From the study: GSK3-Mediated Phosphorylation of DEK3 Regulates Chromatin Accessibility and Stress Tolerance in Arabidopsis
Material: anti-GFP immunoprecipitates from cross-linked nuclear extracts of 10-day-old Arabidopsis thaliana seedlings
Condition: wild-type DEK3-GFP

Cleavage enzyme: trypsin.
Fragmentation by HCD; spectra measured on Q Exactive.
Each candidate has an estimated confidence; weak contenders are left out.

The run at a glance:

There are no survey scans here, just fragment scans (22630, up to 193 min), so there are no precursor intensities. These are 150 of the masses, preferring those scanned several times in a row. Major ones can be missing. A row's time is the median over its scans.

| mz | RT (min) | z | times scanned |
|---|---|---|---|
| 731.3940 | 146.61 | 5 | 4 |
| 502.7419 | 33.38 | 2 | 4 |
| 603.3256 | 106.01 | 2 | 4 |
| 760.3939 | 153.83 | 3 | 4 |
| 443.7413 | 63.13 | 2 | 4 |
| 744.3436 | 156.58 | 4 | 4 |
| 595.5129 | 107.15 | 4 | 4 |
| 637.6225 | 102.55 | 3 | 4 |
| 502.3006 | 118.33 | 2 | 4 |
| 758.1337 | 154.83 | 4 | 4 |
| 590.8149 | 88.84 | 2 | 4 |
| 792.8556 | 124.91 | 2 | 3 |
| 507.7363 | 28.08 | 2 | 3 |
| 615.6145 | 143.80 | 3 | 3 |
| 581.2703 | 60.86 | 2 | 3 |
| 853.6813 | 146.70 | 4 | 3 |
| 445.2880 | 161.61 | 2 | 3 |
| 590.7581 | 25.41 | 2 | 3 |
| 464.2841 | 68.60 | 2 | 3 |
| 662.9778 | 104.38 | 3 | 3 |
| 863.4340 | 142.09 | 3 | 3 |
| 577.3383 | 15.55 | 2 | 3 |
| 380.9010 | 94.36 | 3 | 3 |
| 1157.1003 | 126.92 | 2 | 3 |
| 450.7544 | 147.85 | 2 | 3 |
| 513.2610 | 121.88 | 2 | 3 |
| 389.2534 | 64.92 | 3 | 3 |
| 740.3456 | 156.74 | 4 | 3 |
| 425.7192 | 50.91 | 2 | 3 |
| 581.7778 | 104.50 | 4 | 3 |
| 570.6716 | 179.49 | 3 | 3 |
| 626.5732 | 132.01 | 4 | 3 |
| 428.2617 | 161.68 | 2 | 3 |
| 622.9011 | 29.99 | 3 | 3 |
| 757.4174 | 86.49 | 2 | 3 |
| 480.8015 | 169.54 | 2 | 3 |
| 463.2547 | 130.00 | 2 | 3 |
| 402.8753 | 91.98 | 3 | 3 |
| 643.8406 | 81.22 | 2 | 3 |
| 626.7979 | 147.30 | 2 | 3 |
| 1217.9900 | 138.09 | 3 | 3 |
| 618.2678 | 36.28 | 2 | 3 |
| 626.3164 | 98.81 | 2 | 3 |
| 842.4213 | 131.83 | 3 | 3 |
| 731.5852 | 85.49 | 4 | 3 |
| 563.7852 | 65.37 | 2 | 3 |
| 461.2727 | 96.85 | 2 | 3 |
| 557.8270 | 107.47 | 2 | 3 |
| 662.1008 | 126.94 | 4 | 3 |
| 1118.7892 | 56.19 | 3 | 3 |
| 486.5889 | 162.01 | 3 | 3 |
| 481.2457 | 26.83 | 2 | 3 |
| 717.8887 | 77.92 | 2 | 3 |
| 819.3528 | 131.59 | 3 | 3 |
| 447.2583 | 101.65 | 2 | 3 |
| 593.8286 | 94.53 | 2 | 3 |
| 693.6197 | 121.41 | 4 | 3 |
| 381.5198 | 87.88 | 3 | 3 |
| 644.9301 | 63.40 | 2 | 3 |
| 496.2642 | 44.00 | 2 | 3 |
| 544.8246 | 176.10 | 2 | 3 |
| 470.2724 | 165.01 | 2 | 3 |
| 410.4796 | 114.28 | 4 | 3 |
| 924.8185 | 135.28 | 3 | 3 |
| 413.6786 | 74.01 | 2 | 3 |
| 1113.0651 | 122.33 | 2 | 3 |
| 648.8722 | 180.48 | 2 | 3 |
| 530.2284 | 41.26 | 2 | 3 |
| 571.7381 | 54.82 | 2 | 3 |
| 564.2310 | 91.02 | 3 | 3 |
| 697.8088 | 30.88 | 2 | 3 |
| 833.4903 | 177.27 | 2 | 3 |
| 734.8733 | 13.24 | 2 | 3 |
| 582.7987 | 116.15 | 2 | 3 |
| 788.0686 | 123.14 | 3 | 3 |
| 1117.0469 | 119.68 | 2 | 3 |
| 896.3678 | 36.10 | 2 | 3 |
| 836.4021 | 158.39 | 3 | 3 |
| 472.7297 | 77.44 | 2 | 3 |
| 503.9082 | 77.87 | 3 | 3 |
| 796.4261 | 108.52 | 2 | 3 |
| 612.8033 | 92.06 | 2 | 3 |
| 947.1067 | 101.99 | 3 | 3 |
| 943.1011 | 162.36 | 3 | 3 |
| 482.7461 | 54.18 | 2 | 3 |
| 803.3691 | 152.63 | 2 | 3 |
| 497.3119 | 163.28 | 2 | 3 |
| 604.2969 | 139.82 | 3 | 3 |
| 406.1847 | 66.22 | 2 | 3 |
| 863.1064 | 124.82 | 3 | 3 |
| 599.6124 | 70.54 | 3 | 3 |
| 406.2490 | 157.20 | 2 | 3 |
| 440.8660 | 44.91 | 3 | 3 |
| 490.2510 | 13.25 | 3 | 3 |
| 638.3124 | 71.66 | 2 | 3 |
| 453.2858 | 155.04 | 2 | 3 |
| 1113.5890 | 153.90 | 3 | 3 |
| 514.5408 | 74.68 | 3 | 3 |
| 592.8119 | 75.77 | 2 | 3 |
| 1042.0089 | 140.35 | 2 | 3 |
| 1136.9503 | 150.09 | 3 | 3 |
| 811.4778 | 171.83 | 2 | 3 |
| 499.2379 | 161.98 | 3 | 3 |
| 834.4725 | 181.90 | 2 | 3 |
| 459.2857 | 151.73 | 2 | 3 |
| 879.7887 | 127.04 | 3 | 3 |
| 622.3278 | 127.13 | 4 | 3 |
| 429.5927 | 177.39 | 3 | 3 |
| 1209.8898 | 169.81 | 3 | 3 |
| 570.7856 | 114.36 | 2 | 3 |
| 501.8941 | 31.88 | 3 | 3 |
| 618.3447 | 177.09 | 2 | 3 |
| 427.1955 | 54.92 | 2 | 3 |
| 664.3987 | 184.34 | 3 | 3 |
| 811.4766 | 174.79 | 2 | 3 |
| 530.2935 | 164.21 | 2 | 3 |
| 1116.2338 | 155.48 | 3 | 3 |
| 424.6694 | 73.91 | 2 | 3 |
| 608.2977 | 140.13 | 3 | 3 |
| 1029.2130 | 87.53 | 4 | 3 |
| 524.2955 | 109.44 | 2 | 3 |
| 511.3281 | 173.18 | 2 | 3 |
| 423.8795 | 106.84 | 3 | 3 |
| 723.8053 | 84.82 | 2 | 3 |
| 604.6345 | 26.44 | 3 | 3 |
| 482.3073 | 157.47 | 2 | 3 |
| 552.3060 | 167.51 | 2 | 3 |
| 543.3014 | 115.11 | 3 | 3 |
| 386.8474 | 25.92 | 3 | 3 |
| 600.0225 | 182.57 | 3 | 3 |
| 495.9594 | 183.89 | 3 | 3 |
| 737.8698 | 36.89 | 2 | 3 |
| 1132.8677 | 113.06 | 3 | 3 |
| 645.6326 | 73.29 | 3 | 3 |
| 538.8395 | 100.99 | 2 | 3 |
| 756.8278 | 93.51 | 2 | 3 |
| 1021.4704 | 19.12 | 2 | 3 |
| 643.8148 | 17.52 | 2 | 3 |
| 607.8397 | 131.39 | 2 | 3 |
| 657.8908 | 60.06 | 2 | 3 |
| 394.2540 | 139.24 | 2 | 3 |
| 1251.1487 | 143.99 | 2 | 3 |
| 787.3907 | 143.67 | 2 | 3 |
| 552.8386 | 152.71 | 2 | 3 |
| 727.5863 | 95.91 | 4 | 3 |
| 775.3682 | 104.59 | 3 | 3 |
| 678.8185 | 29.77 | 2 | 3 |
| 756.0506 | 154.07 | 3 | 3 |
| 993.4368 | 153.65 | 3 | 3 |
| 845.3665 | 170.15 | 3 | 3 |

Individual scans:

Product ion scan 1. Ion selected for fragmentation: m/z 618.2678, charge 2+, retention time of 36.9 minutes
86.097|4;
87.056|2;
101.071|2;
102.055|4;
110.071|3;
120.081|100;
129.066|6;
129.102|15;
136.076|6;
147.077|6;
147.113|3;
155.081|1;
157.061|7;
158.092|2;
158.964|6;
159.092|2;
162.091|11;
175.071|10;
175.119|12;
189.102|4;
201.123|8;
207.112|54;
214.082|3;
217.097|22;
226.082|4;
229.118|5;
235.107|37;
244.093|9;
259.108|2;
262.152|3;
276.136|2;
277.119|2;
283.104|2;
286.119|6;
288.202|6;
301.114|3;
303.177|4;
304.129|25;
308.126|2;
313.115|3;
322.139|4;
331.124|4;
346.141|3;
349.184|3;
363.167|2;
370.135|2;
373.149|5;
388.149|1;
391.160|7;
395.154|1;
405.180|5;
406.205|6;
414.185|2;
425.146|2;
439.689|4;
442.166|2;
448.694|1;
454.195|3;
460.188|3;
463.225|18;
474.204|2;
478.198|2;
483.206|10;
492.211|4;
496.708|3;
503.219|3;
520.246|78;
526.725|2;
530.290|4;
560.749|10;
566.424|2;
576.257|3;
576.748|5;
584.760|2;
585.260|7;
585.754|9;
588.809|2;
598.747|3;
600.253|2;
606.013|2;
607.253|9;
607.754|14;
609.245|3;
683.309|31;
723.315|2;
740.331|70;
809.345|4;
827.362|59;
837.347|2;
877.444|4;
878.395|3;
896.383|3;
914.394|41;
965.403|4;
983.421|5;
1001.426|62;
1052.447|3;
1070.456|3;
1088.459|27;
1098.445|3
Putative peptide: FSSSSGYGGGSSR
Probability correct: 0.99
Matched peaks: 120.08 (imm F); 136.08 (imm Y); 147.08 (int. SS-CO); 157.06 (int. SS-H2O); 158.09 (y1-NH3); 175.07 (int. SS); 175.12 (y1); 207.11 (a2); 217.10 (b2-H2O); 235.11 (b2); 262.15 (y2); 304.13 (b3-H2O); 308.13 (int. SGY); 322.14 (b3); 349.18 (y3); 391.16 (b4-H2O); 395.15 (int. SSGY); 405.18 (y9-H2O++); 406.21 (y4); 414.19 (y9++); 448.69 (y10-H2O++); 463.23 (y5); 478.20 (b5-H2O); 492.21 (y11-H2O++); 503.22 (y6-NH3); 520.25 (y6); 683.31 (y7); 740.33 (y8); 809.35 (y9-H2O); 827.36 (y9); 896.38 (y10-H2O); 914.39 (y10); 983.42 (y11-H2O); 1001.43 (y11); 1070.46 (y12-H2O); 1088.46 (y12)

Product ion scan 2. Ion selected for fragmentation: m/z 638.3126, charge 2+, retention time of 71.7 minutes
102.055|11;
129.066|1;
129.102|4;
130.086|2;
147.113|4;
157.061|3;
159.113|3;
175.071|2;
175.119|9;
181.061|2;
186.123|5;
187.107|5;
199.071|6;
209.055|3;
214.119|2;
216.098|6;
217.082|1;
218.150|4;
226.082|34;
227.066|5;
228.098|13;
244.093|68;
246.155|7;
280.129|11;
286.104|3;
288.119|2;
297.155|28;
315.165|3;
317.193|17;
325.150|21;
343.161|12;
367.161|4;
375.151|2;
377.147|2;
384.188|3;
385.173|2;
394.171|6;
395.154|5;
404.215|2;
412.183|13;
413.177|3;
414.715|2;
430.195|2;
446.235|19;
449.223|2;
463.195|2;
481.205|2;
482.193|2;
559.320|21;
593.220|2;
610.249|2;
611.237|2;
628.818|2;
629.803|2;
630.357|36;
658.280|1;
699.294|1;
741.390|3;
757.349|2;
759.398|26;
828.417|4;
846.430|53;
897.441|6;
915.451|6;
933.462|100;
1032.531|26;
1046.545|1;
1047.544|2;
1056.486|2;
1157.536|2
Putative peptide: ENVSSEALEAAR
Probability correct: 0.99
Source protein: Large ribosomal subunit protein uL16z (RPL10A, Q93VT9) (or a close relative)
Matched peaks: 102.06 (a1); 157.06 (int. SS-H2O); 159.11 (int. VS-CO); 175.07 (int. SS); 175.12 (y1); 186.12 (int. NV-CO); 187.11 (int. VS); 199.07 (int. SE-H2O); 214.12 (int. NV); 216.10 (a2); 217.08 (int. SE); 226.08 (b2-H2O); 227.07 (b2-NH3); 244.09 (b2); 246.16 (y2); 288.12 (int. SEA); 315.17 (a3); 317.19 (y3); 325.15 (b3-H2O); 343.16 (b3); 375.15 (int. SSEA); 412.18 (b4-H2O); 414.72 (y8-H2O++); 430.20 (b4); 446.24 (y4); 559.32 (y5); 629.80 (parent-NH3++); 630.36 (y6); 699.29 (b7-H2O); 741.39 (y7-H2O); 759.40 (y7); 828.42 (y8-H2O); 846.43 (y8); 915.45 (y9-H2O); 933.46 (y9); 1032.53 (y10)

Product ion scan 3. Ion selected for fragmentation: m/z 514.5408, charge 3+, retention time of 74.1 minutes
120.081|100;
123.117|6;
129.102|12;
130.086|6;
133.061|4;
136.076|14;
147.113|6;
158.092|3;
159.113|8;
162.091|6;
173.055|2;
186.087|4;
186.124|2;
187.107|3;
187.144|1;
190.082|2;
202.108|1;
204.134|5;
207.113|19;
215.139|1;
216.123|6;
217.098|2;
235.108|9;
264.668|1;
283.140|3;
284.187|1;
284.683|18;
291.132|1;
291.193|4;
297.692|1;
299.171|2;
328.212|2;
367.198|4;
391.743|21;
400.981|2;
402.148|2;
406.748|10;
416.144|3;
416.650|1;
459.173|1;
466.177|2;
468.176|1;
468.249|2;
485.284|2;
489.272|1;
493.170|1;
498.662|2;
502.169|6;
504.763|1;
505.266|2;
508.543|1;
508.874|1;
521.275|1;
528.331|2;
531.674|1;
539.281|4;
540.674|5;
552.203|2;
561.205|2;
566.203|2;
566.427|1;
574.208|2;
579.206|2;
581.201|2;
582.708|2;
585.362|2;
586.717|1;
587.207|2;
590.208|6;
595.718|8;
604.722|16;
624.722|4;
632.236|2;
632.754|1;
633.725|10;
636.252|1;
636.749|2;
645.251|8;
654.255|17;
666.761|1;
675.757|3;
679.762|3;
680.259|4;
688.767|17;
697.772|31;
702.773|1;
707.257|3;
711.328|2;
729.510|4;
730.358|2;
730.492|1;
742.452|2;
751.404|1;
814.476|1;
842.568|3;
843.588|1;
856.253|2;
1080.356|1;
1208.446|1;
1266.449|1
Putative peptide: FSVSGEGEGDATYGK plus a calcium ion in place of two protons (+37.947 Da), site not determined
Probability correct: 0.90
Source protein: Green fluorescent protein (GFP, P42212, Aequorea victoria)
Matched peaks: 120.08 (imm F); 129.10 (y1-H2O); 130.09 (y1-NH3); 136.08 (imm Y); 147.11 (y1); 173.06 (int. GD); 186.12 (y2-H2O); 187.11 (y2-NH3); 204.13 (y2); 207.11 (a2); 217.10 (b2-H2O); 235.11 (b2); 367.20 (y3); 459.17 (y9-H2O++); 468.18 (y9++); 468.25 (y4); 521.28 (y5-H2O); 539.28 (y5); 552.20 (y11-H2O++); 561.21 (y11++); 595.72 (y12-H2O++); 604.72 (y12++); 645.25 (y13-H2O++); 654.26 (y13++); 688.77 (y14-H2O++); 697.77 (y14++); 711.33 (y7); 1208.45 (y12)

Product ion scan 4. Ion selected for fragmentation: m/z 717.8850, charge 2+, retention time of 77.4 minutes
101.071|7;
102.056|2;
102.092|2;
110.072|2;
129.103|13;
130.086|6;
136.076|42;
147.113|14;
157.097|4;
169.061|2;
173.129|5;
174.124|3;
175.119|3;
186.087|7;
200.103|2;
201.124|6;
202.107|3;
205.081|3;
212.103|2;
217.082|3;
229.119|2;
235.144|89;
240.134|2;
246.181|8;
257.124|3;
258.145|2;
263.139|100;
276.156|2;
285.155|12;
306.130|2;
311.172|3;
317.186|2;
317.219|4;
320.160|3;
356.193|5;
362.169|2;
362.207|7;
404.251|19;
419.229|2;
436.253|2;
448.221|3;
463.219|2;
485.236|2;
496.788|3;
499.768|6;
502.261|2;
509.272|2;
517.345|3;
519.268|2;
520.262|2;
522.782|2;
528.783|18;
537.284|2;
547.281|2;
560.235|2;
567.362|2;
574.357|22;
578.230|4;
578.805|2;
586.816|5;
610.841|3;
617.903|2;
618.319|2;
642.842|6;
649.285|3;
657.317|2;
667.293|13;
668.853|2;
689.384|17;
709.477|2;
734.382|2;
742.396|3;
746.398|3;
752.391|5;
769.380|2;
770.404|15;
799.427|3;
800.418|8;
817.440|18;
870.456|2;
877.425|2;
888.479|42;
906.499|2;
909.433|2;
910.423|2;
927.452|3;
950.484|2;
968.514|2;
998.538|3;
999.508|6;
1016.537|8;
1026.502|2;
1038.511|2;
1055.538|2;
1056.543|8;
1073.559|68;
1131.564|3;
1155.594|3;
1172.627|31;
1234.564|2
Putative peptide: VYVGQAQDGISAVK
Probability correct: 0.99
Source protein: PYK10-binding protein 1 (PBP1, O04314) (or a close relative)
Matched peaks: 101.07 (imm Q); 129.10 (y1-H2O); 130.09 (y1-NH3); 136.08 (imm Y); 147.11 (y1); 157.10 (int. VG); 173.13 (int. IS-CO); 186.09 (int. GQ); 200.10 (int. QA); 201.12 (int. IS); 235.14 (a2); 240.13 (int. GIS-H2O); 246.18 (y2); 257.12 (int. GQA); 258.15 (int. GIS); 263.14 (b2); 285.16 (int. VGQ); 317.22 (y3); 320.16 (int. YVG); 356.19 (int. VGQA); 362.21 (b3); 404.25 (y4); 419.23 (b4); 448.22 (int. YVGQ); 499.77 (y10-H2O++); 537.28 (y11++); 574.36 (y6); 586.82 (y12++); 618.32 (b6); 689.38 (y7); 799.43 (y8-H2O); 800.42 (y8-NH3); 817.44 (y8); 888.48 (y9); 999.51 (y10-NH3); 1016.54 (y10); 1073.56 (y11); 1155.59 (y12-NH3); 1172.63 (y12)

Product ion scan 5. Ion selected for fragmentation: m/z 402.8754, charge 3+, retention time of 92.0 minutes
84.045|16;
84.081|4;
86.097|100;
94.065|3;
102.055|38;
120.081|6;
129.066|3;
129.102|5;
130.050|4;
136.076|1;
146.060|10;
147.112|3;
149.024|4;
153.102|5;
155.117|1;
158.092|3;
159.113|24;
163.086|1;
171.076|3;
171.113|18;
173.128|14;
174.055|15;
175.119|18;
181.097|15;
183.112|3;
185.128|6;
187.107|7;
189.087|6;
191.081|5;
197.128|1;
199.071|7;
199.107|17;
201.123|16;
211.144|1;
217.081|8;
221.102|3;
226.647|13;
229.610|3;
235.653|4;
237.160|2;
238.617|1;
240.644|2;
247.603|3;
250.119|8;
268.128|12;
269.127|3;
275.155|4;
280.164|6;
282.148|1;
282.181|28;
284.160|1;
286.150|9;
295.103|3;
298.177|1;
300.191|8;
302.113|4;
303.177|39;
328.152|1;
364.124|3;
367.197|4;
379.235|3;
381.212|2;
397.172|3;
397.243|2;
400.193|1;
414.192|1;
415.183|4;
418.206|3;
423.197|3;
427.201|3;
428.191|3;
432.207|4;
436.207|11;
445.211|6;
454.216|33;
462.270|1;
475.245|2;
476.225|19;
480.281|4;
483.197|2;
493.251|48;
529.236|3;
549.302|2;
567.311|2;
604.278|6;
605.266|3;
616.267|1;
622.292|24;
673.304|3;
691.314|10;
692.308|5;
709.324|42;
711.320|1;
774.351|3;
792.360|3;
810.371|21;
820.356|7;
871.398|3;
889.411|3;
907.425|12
Putative peptide: LSVPTSEW(+3.99)QR
Probability correct: 0.90
Matched peaks: 84.05 (imm E-H2O); 86.10 (imm L/I); 102.06 (imm E); 158.09 (y1-NH3); 159.11 (int. SV-CO); 171.08 (int. TS-H2O); 171.11 (int. PT-CO); 173.13 (a2); 175.12 (y1); 181.10 (int. PT-H2O); 183.11 (b2-H2O); 187.11 (int. SV); 189.09 (int. TS); 197.13 (int. VP); 199.07 (int. SE-H2O); 199.11 (int. PT); 201.12 (b2); 217.08 (int. SE); 238.62 (y3-NH3++); 280.16 (int. VPT-H2O); 282.18 (b3-H2O); 284.16 (int. SVP); 286.15 (y2-NH3); 298.18 (int. VPT); 300.19 (b3); 303.18 (y2); 379.24 (b4-H2O); 397.17 (y6-NH3++); 397.24 (b4); 415.18 (int. PTSE); 445.21 (y7-H2O++); 454.22 (y7++); 476.23 (y3-NH3); 480.28 (b5-H2O); 493.25 (y3); 567.31 (b6-H2O); 604.28 (y4-H2O); 605.27 (y4-NH3); 622.29 (y4); 691.31 (y5-H2O); 709.32 (y5); 792.36 (y6-H2O); 810.37 (y6); 889.41 (y7-H2O); 907.43 (y7)

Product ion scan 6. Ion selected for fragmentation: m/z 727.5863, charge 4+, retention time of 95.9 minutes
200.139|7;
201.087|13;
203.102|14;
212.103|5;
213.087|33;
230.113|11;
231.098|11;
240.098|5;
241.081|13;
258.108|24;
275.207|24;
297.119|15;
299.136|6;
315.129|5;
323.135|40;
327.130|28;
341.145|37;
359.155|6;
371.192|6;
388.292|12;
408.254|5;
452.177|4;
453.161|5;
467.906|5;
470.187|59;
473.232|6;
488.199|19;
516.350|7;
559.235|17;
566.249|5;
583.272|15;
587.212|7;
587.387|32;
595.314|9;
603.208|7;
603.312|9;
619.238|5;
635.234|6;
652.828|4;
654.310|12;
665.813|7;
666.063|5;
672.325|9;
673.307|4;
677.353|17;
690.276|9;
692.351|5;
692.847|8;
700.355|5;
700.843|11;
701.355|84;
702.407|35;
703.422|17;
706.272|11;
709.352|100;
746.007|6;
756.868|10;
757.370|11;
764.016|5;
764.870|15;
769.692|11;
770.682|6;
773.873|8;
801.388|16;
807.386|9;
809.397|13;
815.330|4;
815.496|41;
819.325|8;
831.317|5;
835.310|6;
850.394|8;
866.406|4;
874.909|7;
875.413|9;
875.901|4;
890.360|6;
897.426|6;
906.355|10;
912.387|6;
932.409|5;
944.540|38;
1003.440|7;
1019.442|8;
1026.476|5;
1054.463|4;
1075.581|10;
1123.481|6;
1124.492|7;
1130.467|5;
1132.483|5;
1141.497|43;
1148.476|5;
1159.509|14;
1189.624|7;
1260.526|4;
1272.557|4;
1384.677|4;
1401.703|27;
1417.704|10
Putative peptide: ETQELAKDEDM(+15.99)AEPDNMEIDAQIKK
Probability correct: 0.98
Source protein: DEK domain-containing chromatin-associated protein 3 (DEK3, Q9SUA1)
Matched peaks: 200.14 (int. AK); 201.09 (int. AE); 203.10 (a2); 212.10 (int. TQ-H2O); 213.09 (b2-H2O); 230.11 (int. TQ); 231.10 (b2); 240.10 (int. QE-H2O); 258.11 (int. QE); 275.21 (y2); 315.13 (int. DAQ); 327.13 (int. PDN); 341.15 (b3-H2O); 359.16 (b3); 371.19 (int. QEL); 388.29 (y3); 408.25 (y7++); 467.91 (y12+++); 470.19 (b4-H2O); 488.20 (b4); 516.35 (y4); 583.27 (b5-H2O); 587.21 (int. PDNME); 587.39 (y5); 595.31 (y10++); 652.83 (y11++); 654.31 (b6-H2O); 672.33 (b6); 692.35 (y12-H2O++); 692.85 (y12-NH3++); 701.36 (y12++); 702.41 (y6); 746.01 (y19+++); 756.87 (y13-H2O++); 757.37 (y13-NH3++); 769.69 (y20+++); 801.39 (y14++); 807.39 (y21+++); 815.50 (y7); 850.39 (y22+++); 866.41 (y15-NH3++); 874.91 (y15++); 875.41 (y15++ iso1); 897.43 (b8-H2O); 944.54 (y8); 1026.48 (b9-H2O); 1054.46 (y18++); 1075.58 (y9); 1141.50 (b10-H2O); 1159.51 (b10); 1189.62 (y10); 1260.53 (b22++); 1384.68 (y12-NH3); 1401.70 (y12)

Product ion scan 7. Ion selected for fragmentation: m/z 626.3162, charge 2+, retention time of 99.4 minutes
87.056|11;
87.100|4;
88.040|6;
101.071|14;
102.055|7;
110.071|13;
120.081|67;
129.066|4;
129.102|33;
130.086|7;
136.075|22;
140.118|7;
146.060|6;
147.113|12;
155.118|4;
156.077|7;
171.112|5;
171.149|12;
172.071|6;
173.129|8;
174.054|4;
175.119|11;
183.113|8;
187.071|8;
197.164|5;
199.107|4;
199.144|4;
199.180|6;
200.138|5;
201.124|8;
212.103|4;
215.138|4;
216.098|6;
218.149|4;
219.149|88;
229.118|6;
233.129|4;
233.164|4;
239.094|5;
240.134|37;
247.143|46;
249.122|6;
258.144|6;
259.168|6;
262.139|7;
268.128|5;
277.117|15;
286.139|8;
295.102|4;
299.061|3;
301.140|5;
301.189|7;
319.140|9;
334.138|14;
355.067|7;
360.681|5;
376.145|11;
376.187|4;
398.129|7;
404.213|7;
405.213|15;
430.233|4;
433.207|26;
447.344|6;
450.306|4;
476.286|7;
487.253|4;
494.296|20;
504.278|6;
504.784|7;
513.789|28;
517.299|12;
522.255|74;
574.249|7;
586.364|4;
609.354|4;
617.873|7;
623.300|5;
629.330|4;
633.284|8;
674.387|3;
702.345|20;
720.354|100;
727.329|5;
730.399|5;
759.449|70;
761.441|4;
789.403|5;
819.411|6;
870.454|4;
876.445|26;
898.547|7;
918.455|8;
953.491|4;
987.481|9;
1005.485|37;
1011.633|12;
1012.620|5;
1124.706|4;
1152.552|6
Putative peptide: VFEGVPTPYDK
Probability correct: 0.99
Source protein: Large ribosomal subunit protein uL13z (RPL13AA, Q9SFU1)
Matched peaks: 88.04 (imm D); 102.06 (imm E); 120.08 (imm F); 129.10 (y1-H2O); 130.09 (y1-NH3); 136.08 (imm Y); 147.11 (y1); 171.11 (int. PT-CO); 187.07 (int. EG); 199.11 (int. PT); 219.15 (a2); 247.14 (b2); 249.12 (int. FE-CO); 262.14 (y2); 268.13 (int. EGV-H2O); 277.12 (int. FE); 286.14 (int. EGV); 334.14 (int. FEG); 360.68 (y6++); 376.19 (b3); 405.21 (a4); 433.21 (b4); 522.26 (y4); 574.25 (int. PTPYD); 623.30 (y5); 629.33 (b6); 702.35 (y6-H2O); 720.35 (y6); 876.45 (y8); 987.48 (y9-H2O); 1005.49 (y9); 1152.55 (y10)

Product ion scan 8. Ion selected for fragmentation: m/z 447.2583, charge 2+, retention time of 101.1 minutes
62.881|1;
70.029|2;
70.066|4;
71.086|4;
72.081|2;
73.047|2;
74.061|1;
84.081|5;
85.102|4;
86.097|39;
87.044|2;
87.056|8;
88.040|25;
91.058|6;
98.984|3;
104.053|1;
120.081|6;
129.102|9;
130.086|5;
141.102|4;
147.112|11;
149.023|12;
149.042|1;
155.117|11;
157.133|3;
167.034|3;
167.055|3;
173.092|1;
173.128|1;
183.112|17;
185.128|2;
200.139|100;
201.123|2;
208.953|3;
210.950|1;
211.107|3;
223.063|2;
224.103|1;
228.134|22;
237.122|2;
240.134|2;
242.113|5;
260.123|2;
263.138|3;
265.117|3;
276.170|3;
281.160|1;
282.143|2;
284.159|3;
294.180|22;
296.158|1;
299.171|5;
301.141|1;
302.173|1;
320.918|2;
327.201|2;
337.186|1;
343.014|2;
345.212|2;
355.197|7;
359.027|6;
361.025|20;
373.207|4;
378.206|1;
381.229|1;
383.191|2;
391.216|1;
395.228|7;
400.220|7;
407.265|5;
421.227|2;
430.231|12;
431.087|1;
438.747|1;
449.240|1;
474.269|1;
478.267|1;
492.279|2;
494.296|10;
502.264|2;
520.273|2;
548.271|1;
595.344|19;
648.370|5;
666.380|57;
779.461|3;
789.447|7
Putative peptide: NLATSLFK
Probability correct: 0.99
Source protein: Large ribosomal subunit protein eL8z (RPL7AA, P49692) (or a close relative)
Matched peaks: 74.06 (imm T); 84.08 (imm K-NH3); 86.10 (imm L/I); 87.06 (a1); 120.08 (imm F); 129.10 (y1-H2O); 130.09 (y1-NH3); 147.11 (y1); 157.13 (int. LA-CO); 173.09 (int. AT); 173.13 (int. SL-CO); 183.11 (int. SL-H2O); 185.13 (int. LA); 200.14 (a2); 201.12 (int. SL); 211.11 (b2-NH3); 228.13 (b2); 242.11 (int. ATS-H2O); 260.12 (int. ATS); 276.17 (y2-H2O); 281.16 (b3-H2O); 282.14 (b3-NH3); 294.18 (y2); 299.17 (b3); 373.21 (int. LATS); 381.23 (y7-H2O++); 383.19 (b4-NH3); 400.22 (b4); 407.27 (y3); 438.75 (parent-NH3++); 449.24 (int. TSLF); 494.30 (y4); 595.34 (y5); 648.37 (y6-H2O); 666.38 (y6); 779.46 (y7)

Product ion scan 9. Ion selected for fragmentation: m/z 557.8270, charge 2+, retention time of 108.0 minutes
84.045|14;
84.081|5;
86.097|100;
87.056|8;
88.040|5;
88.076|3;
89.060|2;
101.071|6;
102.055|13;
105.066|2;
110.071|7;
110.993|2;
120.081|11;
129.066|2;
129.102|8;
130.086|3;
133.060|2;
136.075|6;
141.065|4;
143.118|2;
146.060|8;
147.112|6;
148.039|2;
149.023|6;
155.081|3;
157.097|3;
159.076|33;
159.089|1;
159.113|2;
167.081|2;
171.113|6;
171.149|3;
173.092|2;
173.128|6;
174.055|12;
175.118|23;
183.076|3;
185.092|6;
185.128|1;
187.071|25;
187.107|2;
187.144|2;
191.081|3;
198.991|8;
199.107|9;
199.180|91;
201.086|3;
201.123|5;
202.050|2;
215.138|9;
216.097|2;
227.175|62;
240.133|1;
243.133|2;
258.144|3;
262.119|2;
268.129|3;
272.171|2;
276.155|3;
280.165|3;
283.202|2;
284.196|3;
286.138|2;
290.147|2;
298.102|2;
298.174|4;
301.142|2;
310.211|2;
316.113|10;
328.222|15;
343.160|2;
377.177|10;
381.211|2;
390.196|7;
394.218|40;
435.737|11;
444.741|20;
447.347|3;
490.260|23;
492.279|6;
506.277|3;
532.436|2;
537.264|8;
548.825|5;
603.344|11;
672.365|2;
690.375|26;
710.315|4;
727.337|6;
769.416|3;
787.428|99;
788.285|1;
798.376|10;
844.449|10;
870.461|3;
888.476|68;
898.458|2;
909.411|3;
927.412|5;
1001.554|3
Putative peptide: LITPSILSDR
Probability correct: 0.99
Source protein: Small ribosomal subunit protein eS25y (RPS25B, Q9SIK2) (or a close relative)
Matched peaks: 86.10 (imm L/I); 88.04 (imm D); 157.10 (int. PS-CO); 167.08 (int. PS-H2O); 171.11 (int. TP-CO); 173.13 (int. SI-CO); 175.12 (y1); 185.09 (int. PS); 187.14 (int. IT-CO); 199.11 (int. TP); 199.18 (a2); 201.12 (int. SI); 215.14 (int. IT); 227.18 (b2); 268.13 (int. TPS-H2O); 280.17 (int. PSI-H2O); 286.14 (int. TPS); 290.15 (y2); 298.17 (int. PSI); 310.21 (b3-H2O); 328.22 (b3); 377.18 (y3); 394.22 (y7++); 435.74 (y8-H2O++); 444.74 (y8++); 490.26 (y4); 492.28 (y9-H2O++); 548.83 (parent-H2O++); 603.34 (y5); 672.37 (y6-H2O); 690.38 (y6); 769.42 (y7-H2O); 787.43 (y7); 870.46 (y8-H2O); 888.48 (y8); 1001.55 (y9)

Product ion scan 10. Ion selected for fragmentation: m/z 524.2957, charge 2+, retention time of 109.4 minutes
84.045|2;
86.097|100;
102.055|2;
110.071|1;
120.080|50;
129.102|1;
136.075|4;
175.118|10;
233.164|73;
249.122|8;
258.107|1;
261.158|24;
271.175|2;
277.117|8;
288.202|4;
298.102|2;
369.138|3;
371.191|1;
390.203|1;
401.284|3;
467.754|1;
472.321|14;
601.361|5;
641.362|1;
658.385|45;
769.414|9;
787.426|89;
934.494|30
Putative peptide: IFEGEALLR
Probability correct: 0.99
Source protein: Small ribosomal subunit protein uS4z (RPS9B, Q9LXG1) (or a close relative)
Matched peaks: 84.05 (imm E-H2O); 86.10 (imm L/I); 102.06 (imm E); 120.08 (imm F); 175.12 (y1); 233.16 (a2); 249.12 (int. FE-CO); 258.11 (int. GEA); 261.16 (b2); 271.18 (y2-NH3); 277.12 (int. FE); 288.20 (y2); 371.19 (int. GEAL); 390.20 (b3); 401.28 (y3); 467.75 (y8++); 472.32 (y4); 601.36 (y5); 641.36 (y6-NH3); 658.39 (y6); 769.41 (y7-H2O); 787.43 (y7); 934.49 (y8)

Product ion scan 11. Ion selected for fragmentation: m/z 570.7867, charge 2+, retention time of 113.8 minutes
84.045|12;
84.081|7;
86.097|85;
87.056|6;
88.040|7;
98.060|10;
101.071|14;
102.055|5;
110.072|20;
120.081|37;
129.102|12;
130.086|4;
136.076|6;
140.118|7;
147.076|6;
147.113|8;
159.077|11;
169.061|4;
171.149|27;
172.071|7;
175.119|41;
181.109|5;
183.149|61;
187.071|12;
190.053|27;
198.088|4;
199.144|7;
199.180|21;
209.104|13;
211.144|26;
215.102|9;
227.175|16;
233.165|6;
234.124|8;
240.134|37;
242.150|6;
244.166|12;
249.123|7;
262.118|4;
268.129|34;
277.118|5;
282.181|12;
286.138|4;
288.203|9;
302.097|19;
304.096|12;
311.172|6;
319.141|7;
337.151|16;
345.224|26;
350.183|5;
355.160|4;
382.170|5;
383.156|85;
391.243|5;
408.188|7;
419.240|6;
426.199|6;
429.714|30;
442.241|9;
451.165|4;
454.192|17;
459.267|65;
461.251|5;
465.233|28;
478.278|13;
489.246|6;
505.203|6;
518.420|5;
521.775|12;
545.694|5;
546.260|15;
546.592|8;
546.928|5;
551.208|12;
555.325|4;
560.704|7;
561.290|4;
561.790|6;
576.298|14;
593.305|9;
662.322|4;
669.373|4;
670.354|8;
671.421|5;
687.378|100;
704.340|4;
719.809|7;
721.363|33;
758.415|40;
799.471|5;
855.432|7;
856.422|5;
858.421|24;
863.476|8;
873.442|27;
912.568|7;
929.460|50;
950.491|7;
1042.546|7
Putative peptide: (-17.03)-QGVDADINGLR
Probability correct: 0.99
Matched peaks: 84.05 (a1); 86.10 (imm L/I); 87.06 (imm N); 88.04 (imm D); 101.07 (imm Q); 159.08 (int. DA-CO); 169.06 (b2); 172.07 (int. NG); 175.12 (y1); 187.07 (int. DA); 215.10 (int. VD); 240.13 (a3); 268.13 (b3); 286.14 (int. VDA); 288.20 (y2); 302.10 (int. DAD); 345.22 (y3); 355.16 (a4); 383.16 (b4); 426.20 (a5); 442.24 (y4-NH3); 454.19 (b5); 459.27 (y4); 551.21 (b6-H2O); 555.33 (y5-NH3); 669.37 (y6-H2O); 670.35 (y6-NH3); 687.38 (y6); 758.42 (y7); 855.43 (y8-H2O); 856.42 (y8-NH3); 873.44 (y8)

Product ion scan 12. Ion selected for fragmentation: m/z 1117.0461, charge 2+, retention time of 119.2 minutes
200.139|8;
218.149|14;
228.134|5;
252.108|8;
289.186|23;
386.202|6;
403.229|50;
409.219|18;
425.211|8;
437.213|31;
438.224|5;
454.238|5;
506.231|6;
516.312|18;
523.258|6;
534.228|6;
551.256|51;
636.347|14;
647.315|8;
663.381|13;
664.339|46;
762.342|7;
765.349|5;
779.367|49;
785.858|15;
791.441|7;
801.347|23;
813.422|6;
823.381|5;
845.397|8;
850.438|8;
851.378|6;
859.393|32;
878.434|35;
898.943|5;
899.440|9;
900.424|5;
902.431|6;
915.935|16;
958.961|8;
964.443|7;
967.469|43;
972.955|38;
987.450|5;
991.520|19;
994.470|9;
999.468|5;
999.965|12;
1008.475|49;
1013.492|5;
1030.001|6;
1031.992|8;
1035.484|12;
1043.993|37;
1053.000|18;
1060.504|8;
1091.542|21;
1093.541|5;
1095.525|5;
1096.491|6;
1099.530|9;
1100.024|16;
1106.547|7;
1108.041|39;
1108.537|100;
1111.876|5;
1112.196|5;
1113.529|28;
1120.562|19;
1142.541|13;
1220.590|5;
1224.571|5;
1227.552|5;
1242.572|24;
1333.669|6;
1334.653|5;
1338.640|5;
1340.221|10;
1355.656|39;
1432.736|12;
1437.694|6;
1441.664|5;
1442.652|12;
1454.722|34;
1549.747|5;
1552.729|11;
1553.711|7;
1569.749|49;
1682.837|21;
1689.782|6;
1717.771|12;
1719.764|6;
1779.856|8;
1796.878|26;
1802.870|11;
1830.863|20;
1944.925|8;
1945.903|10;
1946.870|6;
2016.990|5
Putative peptide: LGEHNIDVLEGNEQFINAAK, carrying a sodium ion in place of a proton (+21.982 Da) at an undetermined site
Probability correct: 0.90
Source protein: Trypsin (P00761, Sus scrofa), a common contaminant
Matched peaks: 200.14 (y2-H2O); 218.15 (y2); 228.13 (int. NI); 252.11 (int. HN); 289.19 (y3); 386.20 (y4-NH3); 403.23 (y4); 409.22 (a4); 437.21 (b4); 516.31 (y5); 523.26 (a5); 534.23 (b5-NH3); 551.26 (b5); 636.35 (a6); 647.32 (b6-NH3); 663.38 (y6); 664.34 (b6); 762.34 (b7-NH3); 779.37 (b7); 785.86 (b14++); 791.44 (y7); 850.44 (a8); 859.39 (b15++); 878.43 (b8); 898.94 (y16++); 899.44 (y16++ iso1); 915.94 (b16++); 958.96 (y17-NH3++); 964.44 (b17-NH3++); 967.47 (y17++); 972.96 (b17++); 991.52 (b9); 999.47 (b18-H2O++); 999.97 (b18-NH3++); 1008.48 (b18++); 1031.99 (y18++); 1035.48 (b19-NH3++); 1043.99 (b19++); 1060.50 (y19++); 1095.53 (y10-H2O); 1108.04 (parent-H2O++); 1108.54 (parent-NH3++); 1113.53 (y10); 1120.56 (b10); 1224.57 (y11-H2O); 1242.57 (y11); 1338.64 (y12-NH3); 1355.66 (y12); 1437.69 (y13-NH3); 1442.65 (b13); 1454.72 (y13); 1569.75 (y14); 1682.84 (y15); 1689.78 (a15); 1717.77 (b15); 1779.86 (y16-NH3); 1796.88 (y16); 1802.87 (a16); 1830.86 (b16)

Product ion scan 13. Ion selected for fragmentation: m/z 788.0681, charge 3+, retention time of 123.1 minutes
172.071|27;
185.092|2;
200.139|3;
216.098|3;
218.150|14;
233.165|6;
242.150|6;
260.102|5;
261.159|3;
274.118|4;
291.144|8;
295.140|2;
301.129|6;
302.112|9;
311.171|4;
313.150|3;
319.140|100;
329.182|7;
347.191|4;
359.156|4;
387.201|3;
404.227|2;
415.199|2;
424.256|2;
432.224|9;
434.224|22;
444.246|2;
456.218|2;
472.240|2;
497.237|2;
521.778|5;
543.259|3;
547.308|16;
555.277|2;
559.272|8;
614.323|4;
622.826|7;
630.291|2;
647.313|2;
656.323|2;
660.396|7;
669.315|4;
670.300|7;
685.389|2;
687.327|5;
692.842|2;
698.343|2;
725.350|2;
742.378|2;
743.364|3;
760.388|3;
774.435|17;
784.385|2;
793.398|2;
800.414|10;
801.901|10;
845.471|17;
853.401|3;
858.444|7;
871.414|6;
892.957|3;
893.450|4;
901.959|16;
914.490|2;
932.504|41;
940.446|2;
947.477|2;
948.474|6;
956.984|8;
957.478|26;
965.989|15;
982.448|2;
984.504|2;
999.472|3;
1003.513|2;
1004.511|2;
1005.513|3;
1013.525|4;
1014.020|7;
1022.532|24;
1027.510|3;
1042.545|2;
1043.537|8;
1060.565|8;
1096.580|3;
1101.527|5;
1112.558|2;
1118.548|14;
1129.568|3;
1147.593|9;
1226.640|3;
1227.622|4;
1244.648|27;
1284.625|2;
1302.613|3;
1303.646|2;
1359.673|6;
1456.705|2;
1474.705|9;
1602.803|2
Putative peptide: not identified

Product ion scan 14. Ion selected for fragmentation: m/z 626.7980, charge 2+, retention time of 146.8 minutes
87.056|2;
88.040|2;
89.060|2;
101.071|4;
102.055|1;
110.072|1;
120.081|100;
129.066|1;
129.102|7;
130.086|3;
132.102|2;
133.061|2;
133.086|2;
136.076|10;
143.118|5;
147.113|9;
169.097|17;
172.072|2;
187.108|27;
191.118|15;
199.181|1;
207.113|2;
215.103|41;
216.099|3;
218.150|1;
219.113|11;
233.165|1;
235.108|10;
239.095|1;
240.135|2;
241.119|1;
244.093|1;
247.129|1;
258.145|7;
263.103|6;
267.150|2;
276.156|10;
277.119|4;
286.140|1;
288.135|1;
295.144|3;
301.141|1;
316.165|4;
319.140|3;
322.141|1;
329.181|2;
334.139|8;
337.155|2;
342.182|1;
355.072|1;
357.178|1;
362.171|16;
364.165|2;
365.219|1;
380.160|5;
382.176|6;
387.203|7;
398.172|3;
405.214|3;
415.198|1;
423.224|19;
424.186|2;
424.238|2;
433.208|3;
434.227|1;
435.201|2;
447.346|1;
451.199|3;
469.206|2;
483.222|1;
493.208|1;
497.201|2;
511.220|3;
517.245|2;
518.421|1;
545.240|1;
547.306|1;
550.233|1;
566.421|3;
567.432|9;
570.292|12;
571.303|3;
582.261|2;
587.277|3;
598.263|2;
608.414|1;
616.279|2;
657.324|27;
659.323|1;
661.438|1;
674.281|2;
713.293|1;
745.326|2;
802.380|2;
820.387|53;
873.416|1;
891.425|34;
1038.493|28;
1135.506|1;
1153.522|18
Putative peptide: VDFAYSFFEK
Probability correct: 0.99
Source protein: Large ribosomal subunit protein uL3z (ARP1, P17094)
Matched peaks: 88.04 (imm D); 102.06 (imm E); 120.08 (imm F); 129.10 (y1-H2O); 130.09 (y1-NH3); 136.08 (imm Y); 147.11 (y1); 187.11 (a2); 191.12 (int. FA-CO); 207.11 (int. AY-CO); 215.10 (b2); 219.11 (int. FA); 235.11 (int. AY); 258.15 (y2-H2O); 263.10 (int. DF); 267.15 (int. FF-CO); 276.16 (y2); 277.12 (int. FE); 295.14 (int. FF); 322.14 (int. AYS); 334.14 (int. DFA); 362.17 (b3); 380.16 (int. YSF-H2O); 382.18 (int. FAY); 398.17 (int. YSF); 405.21 (y3-H2O); 415.20 (b4-H2O); 423.22 (y3); 424.19 (int. FFE); 433.21 (b4); 469.21 (int. FAYS); 497.20 (int. DFAY); 511.22 (int. SFFE); 545.24 (int. YSFF); 570.29 (y4); 657.32 (y5); 802.38 (y6-H2O); 820.39 (y6); 873.42 (y7-H2O); 891.43 (y7); 1038.49 (y8); 1135.51 (y9-H2O); 1153.52 (y9)

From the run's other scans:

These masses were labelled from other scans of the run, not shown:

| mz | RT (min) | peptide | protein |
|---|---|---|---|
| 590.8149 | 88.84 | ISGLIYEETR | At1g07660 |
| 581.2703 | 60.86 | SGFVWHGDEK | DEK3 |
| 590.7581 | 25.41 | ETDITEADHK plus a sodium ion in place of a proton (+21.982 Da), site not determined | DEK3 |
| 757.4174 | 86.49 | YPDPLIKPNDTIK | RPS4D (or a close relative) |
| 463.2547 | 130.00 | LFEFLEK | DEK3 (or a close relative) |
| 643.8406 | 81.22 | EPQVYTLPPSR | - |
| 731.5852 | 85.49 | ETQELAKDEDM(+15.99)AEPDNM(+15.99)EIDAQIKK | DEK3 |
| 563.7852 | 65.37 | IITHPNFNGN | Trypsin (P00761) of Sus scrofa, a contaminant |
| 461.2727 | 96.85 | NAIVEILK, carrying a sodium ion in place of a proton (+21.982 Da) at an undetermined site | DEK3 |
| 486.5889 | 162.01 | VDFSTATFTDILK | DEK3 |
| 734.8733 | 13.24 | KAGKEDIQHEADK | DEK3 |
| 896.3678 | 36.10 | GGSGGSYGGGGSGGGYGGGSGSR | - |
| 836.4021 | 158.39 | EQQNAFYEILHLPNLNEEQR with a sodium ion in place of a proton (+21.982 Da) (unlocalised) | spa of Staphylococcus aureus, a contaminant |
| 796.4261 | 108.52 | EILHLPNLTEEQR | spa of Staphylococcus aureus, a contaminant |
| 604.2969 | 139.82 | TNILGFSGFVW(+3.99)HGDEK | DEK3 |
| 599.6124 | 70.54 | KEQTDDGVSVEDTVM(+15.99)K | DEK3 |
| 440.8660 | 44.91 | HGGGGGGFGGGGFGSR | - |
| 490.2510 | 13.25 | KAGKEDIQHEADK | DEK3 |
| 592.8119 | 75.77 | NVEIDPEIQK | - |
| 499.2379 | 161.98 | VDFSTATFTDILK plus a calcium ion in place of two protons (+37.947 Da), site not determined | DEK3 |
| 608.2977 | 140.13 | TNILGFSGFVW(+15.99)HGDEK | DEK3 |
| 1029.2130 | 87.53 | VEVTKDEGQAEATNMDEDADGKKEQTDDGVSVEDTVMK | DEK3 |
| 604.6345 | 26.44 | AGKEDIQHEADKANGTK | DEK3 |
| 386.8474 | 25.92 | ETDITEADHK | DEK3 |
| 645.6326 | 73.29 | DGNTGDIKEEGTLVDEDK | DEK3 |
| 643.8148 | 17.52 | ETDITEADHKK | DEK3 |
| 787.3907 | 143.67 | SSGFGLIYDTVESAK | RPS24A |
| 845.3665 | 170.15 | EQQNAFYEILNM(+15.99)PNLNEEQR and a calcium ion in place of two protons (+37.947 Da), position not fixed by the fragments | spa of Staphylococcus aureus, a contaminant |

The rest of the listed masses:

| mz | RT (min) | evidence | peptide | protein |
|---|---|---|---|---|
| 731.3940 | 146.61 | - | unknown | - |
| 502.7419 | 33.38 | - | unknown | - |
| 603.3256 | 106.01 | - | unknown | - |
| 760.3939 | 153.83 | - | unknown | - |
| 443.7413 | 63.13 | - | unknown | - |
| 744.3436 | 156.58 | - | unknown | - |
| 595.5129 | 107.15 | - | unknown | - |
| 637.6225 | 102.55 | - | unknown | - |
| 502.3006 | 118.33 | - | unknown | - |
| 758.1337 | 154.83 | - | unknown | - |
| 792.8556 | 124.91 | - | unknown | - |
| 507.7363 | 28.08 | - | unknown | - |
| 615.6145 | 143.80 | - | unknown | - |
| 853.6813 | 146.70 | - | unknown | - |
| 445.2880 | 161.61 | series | probably an ethoxylated polymer, in a series with steps of C2H4O | - |
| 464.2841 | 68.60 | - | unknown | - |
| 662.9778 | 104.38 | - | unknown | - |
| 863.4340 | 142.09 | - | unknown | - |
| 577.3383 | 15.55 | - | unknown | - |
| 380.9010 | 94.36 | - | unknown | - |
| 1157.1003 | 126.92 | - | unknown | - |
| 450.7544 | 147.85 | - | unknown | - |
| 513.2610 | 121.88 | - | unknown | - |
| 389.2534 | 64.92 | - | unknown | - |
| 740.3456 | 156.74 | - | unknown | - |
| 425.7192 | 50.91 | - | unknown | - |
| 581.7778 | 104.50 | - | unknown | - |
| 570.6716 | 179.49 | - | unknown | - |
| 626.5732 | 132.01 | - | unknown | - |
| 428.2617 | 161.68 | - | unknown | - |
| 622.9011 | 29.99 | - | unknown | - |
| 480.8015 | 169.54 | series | probably an ethoxylated polymer, in a series with steps of C2H4O | - |
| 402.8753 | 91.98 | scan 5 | LSVPTSEW(+3.99)QR | - |
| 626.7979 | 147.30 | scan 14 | VDFAYSFFEK | ARP1 |
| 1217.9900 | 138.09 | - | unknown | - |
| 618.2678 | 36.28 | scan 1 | FSSSSGYGGGSSR | - |
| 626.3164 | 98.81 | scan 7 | VFEGVPTPYDK | RPL13AA |
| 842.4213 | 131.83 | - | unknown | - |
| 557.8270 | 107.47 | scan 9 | LITPSILSDR | RPS25B (or a close relative) |
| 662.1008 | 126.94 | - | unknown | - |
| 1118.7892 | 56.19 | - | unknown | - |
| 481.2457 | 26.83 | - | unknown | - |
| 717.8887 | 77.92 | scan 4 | VYVGQAQDGISAVK | PBP1 (or a close relative) |
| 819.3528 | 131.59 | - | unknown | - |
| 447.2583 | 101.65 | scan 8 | NLATSLFK | RPL7AA (or a close relative) |
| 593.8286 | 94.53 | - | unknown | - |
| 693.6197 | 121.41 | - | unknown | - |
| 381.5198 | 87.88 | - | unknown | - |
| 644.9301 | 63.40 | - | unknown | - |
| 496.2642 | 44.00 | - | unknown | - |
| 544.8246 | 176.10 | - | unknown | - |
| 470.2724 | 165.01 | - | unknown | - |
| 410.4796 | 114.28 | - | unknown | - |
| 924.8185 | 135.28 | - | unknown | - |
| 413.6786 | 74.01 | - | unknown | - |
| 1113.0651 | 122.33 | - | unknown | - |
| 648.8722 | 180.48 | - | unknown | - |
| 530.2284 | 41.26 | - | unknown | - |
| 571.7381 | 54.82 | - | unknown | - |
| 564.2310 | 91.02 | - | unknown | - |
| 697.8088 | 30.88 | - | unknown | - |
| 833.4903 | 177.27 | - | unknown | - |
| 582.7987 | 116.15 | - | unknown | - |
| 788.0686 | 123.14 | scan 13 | unknown | - |
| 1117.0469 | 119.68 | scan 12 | LGEHNIDVLEGNEQFINAAK + a sodium ion in place of a proton (+21.982 Da) (site open) | Trypsin (P00761) of Sus scrofa, a contaminant |
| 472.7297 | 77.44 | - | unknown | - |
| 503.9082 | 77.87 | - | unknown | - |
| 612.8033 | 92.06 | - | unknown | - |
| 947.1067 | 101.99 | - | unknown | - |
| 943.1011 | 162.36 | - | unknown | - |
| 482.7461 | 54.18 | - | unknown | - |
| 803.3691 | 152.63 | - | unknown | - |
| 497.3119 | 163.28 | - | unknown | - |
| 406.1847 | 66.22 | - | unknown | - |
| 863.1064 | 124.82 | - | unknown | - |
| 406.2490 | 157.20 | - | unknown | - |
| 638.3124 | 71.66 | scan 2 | ENVSSEALEAAR | RPL10A (or a close relative) |
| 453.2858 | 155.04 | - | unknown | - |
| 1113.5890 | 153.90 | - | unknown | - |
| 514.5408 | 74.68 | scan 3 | FSVSGEGEGDATYGK, carrying a calcium ion in place of two protons (+37.947 Da) at an undetermined site | GFP |
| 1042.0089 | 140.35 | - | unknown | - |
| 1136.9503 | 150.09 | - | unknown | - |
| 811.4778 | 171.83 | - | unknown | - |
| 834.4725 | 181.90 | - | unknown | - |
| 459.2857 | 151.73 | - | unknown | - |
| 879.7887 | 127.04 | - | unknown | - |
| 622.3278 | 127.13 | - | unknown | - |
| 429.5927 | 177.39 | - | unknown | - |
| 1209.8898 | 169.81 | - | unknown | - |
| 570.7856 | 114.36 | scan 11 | (-17.03)-QGVDADINGLR | - |
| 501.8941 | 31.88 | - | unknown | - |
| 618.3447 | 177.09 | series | probably an ethoxylated polymer, in a series with steps of C2H4O | - |
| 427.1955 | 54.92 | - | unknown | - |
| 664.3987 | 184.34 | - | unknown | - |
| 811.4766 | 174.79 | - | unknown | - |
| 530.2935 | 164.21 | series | probably an ethoxylated polymer, in a series with steps of C2H4O | - |
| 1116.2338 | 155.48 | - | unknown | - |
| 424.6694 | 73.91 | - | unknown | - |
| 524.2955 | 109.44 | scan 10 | IFEGEALLR | RPS9B (or a close relative) |
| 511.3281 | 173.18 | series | probably an ethoxylated polymer, in a series with steps of C2H4O | - |
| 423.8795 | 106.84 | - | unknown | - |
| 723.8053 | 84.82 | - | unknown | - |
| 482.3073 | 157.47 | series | probably an ethoxylated polymer, in a series with steps of C2H4O | - |
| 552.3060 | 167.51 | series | probably an ethoxylated polymer, in a series with steps of C2H4O | - |
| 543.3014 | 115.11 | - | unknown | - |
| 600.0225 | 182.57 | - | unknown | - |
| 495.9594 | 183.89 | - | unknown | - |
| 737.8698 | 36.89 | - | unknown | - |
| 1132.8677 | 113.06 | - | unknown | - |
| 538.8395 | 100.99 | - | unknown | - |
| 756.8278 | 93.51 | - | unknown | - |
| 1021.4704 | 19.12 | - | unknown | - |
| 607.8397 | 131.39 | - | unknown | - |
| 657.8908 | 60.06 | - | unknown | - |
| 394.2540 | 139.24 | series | probably an ethoxylated polymer, in a series with steps of C2H4O | - |
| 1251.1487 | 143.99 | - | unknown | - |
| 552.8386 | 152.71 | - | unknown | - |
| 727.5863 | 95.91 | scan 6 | ETQELAKDEDM(+15.99)AEPDNMEIDAQIKK | DEK3 |
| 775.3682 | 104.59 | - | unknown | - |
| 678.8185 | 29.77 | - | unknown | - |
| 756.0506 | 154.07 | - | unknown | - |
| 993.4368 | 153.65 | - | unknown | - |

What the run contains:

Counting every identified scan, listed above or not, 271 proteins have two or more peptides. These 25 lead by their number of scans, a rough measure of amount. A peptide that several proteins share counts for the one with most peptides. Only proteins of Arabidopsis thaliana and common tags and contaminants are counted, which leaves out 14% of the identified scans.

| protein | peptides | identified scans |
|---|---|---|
| DEK domain-containing chromatin-associated protein 3 (DEK3, Q9SUA1) | 186 | 2572 |
| Immunoglobulin G-binding protein A (spa, P38507, Staphylococcus aureus), a common contaminant | 60 | 404 |
| Green fluorescent protein (GFP, P42212, Aequorea victoria) | 21 | 358 |
| Trypsin (P00761, Sus scrofa), a common contaminant | 25 | 352 |
| Sister chromatid cohesion protein PDS5 homolog A (PDS5A, B6EUB3) | 38 | 74 |
| Large ribosomal subunit protein uL3z (ARP1, P17094) | 21 | 68 |
| Large ribosomal subunit protein eL8z (RPL7AA, P49692) | 14 | 48 |
| 12S seed storage protein CRC (CRC, Q96318) | 23 | 44 |
| Small ribosomal subunit protein eS8z (RPS8A, Q93VG5) | 11 | 41 |
| Histone H4 (At1g07660, P59259) | 9 | 40 |
| Large ribosomal subunit protein eL15z (RPL15A, O23515) (or a close relative) | 10 | 36 |
| Large ribosomal subunit protein uL23y (RPL23AB, Q9M3C3) (or a close relative) | 11 | 35 |
| Histone H2B.6 (H2B, O23629) | 8 | 34 |
| Ubiquitin-ribosomal protein eS31y fusion protein (RPS27AB, P59232) (or a close relative) | 6 | 33 |
| Nucleolin 1 (NUCL1, Q9FVQ1) | 14 | 32 |
| Small ribosomal subunit protein eS4x (RPS4D, Q8VYK6) | 13 | 31 |
| Ribulose bisphosphate carboxylase large chain (rbcL, O03042) | 14 | 30 |
| 12S seed storage protein CRA1 (CRA1, P15455) | 12 | 30 |
| Large ribosomal subunit protein eL6y (RPL6B, Q9C9C6) (or a close relative) | 14 | 28 |
| DEK domain-containing chromatin-associated protein 4 (DEK4, F4K4Y5) | 16 | 26 |
| Large ribosomal subunit protein eL20y (RPL18AB, P51418) | 7 | 25 |
| Elongation factor 1-alpha 1 (A1, P0DH99) | 12 | 24 |
| Small ribosomal subunit protein eS6y (RPS6B, P51430) | 11 | 24 |
| Large ribosomal subunit protein uL4z (RPL4A, Q9SF40) | 13 | 23 |
| Small ribosomal subunit protein uS4z (RPS9B, Q9LXG1) | 11 | 23 |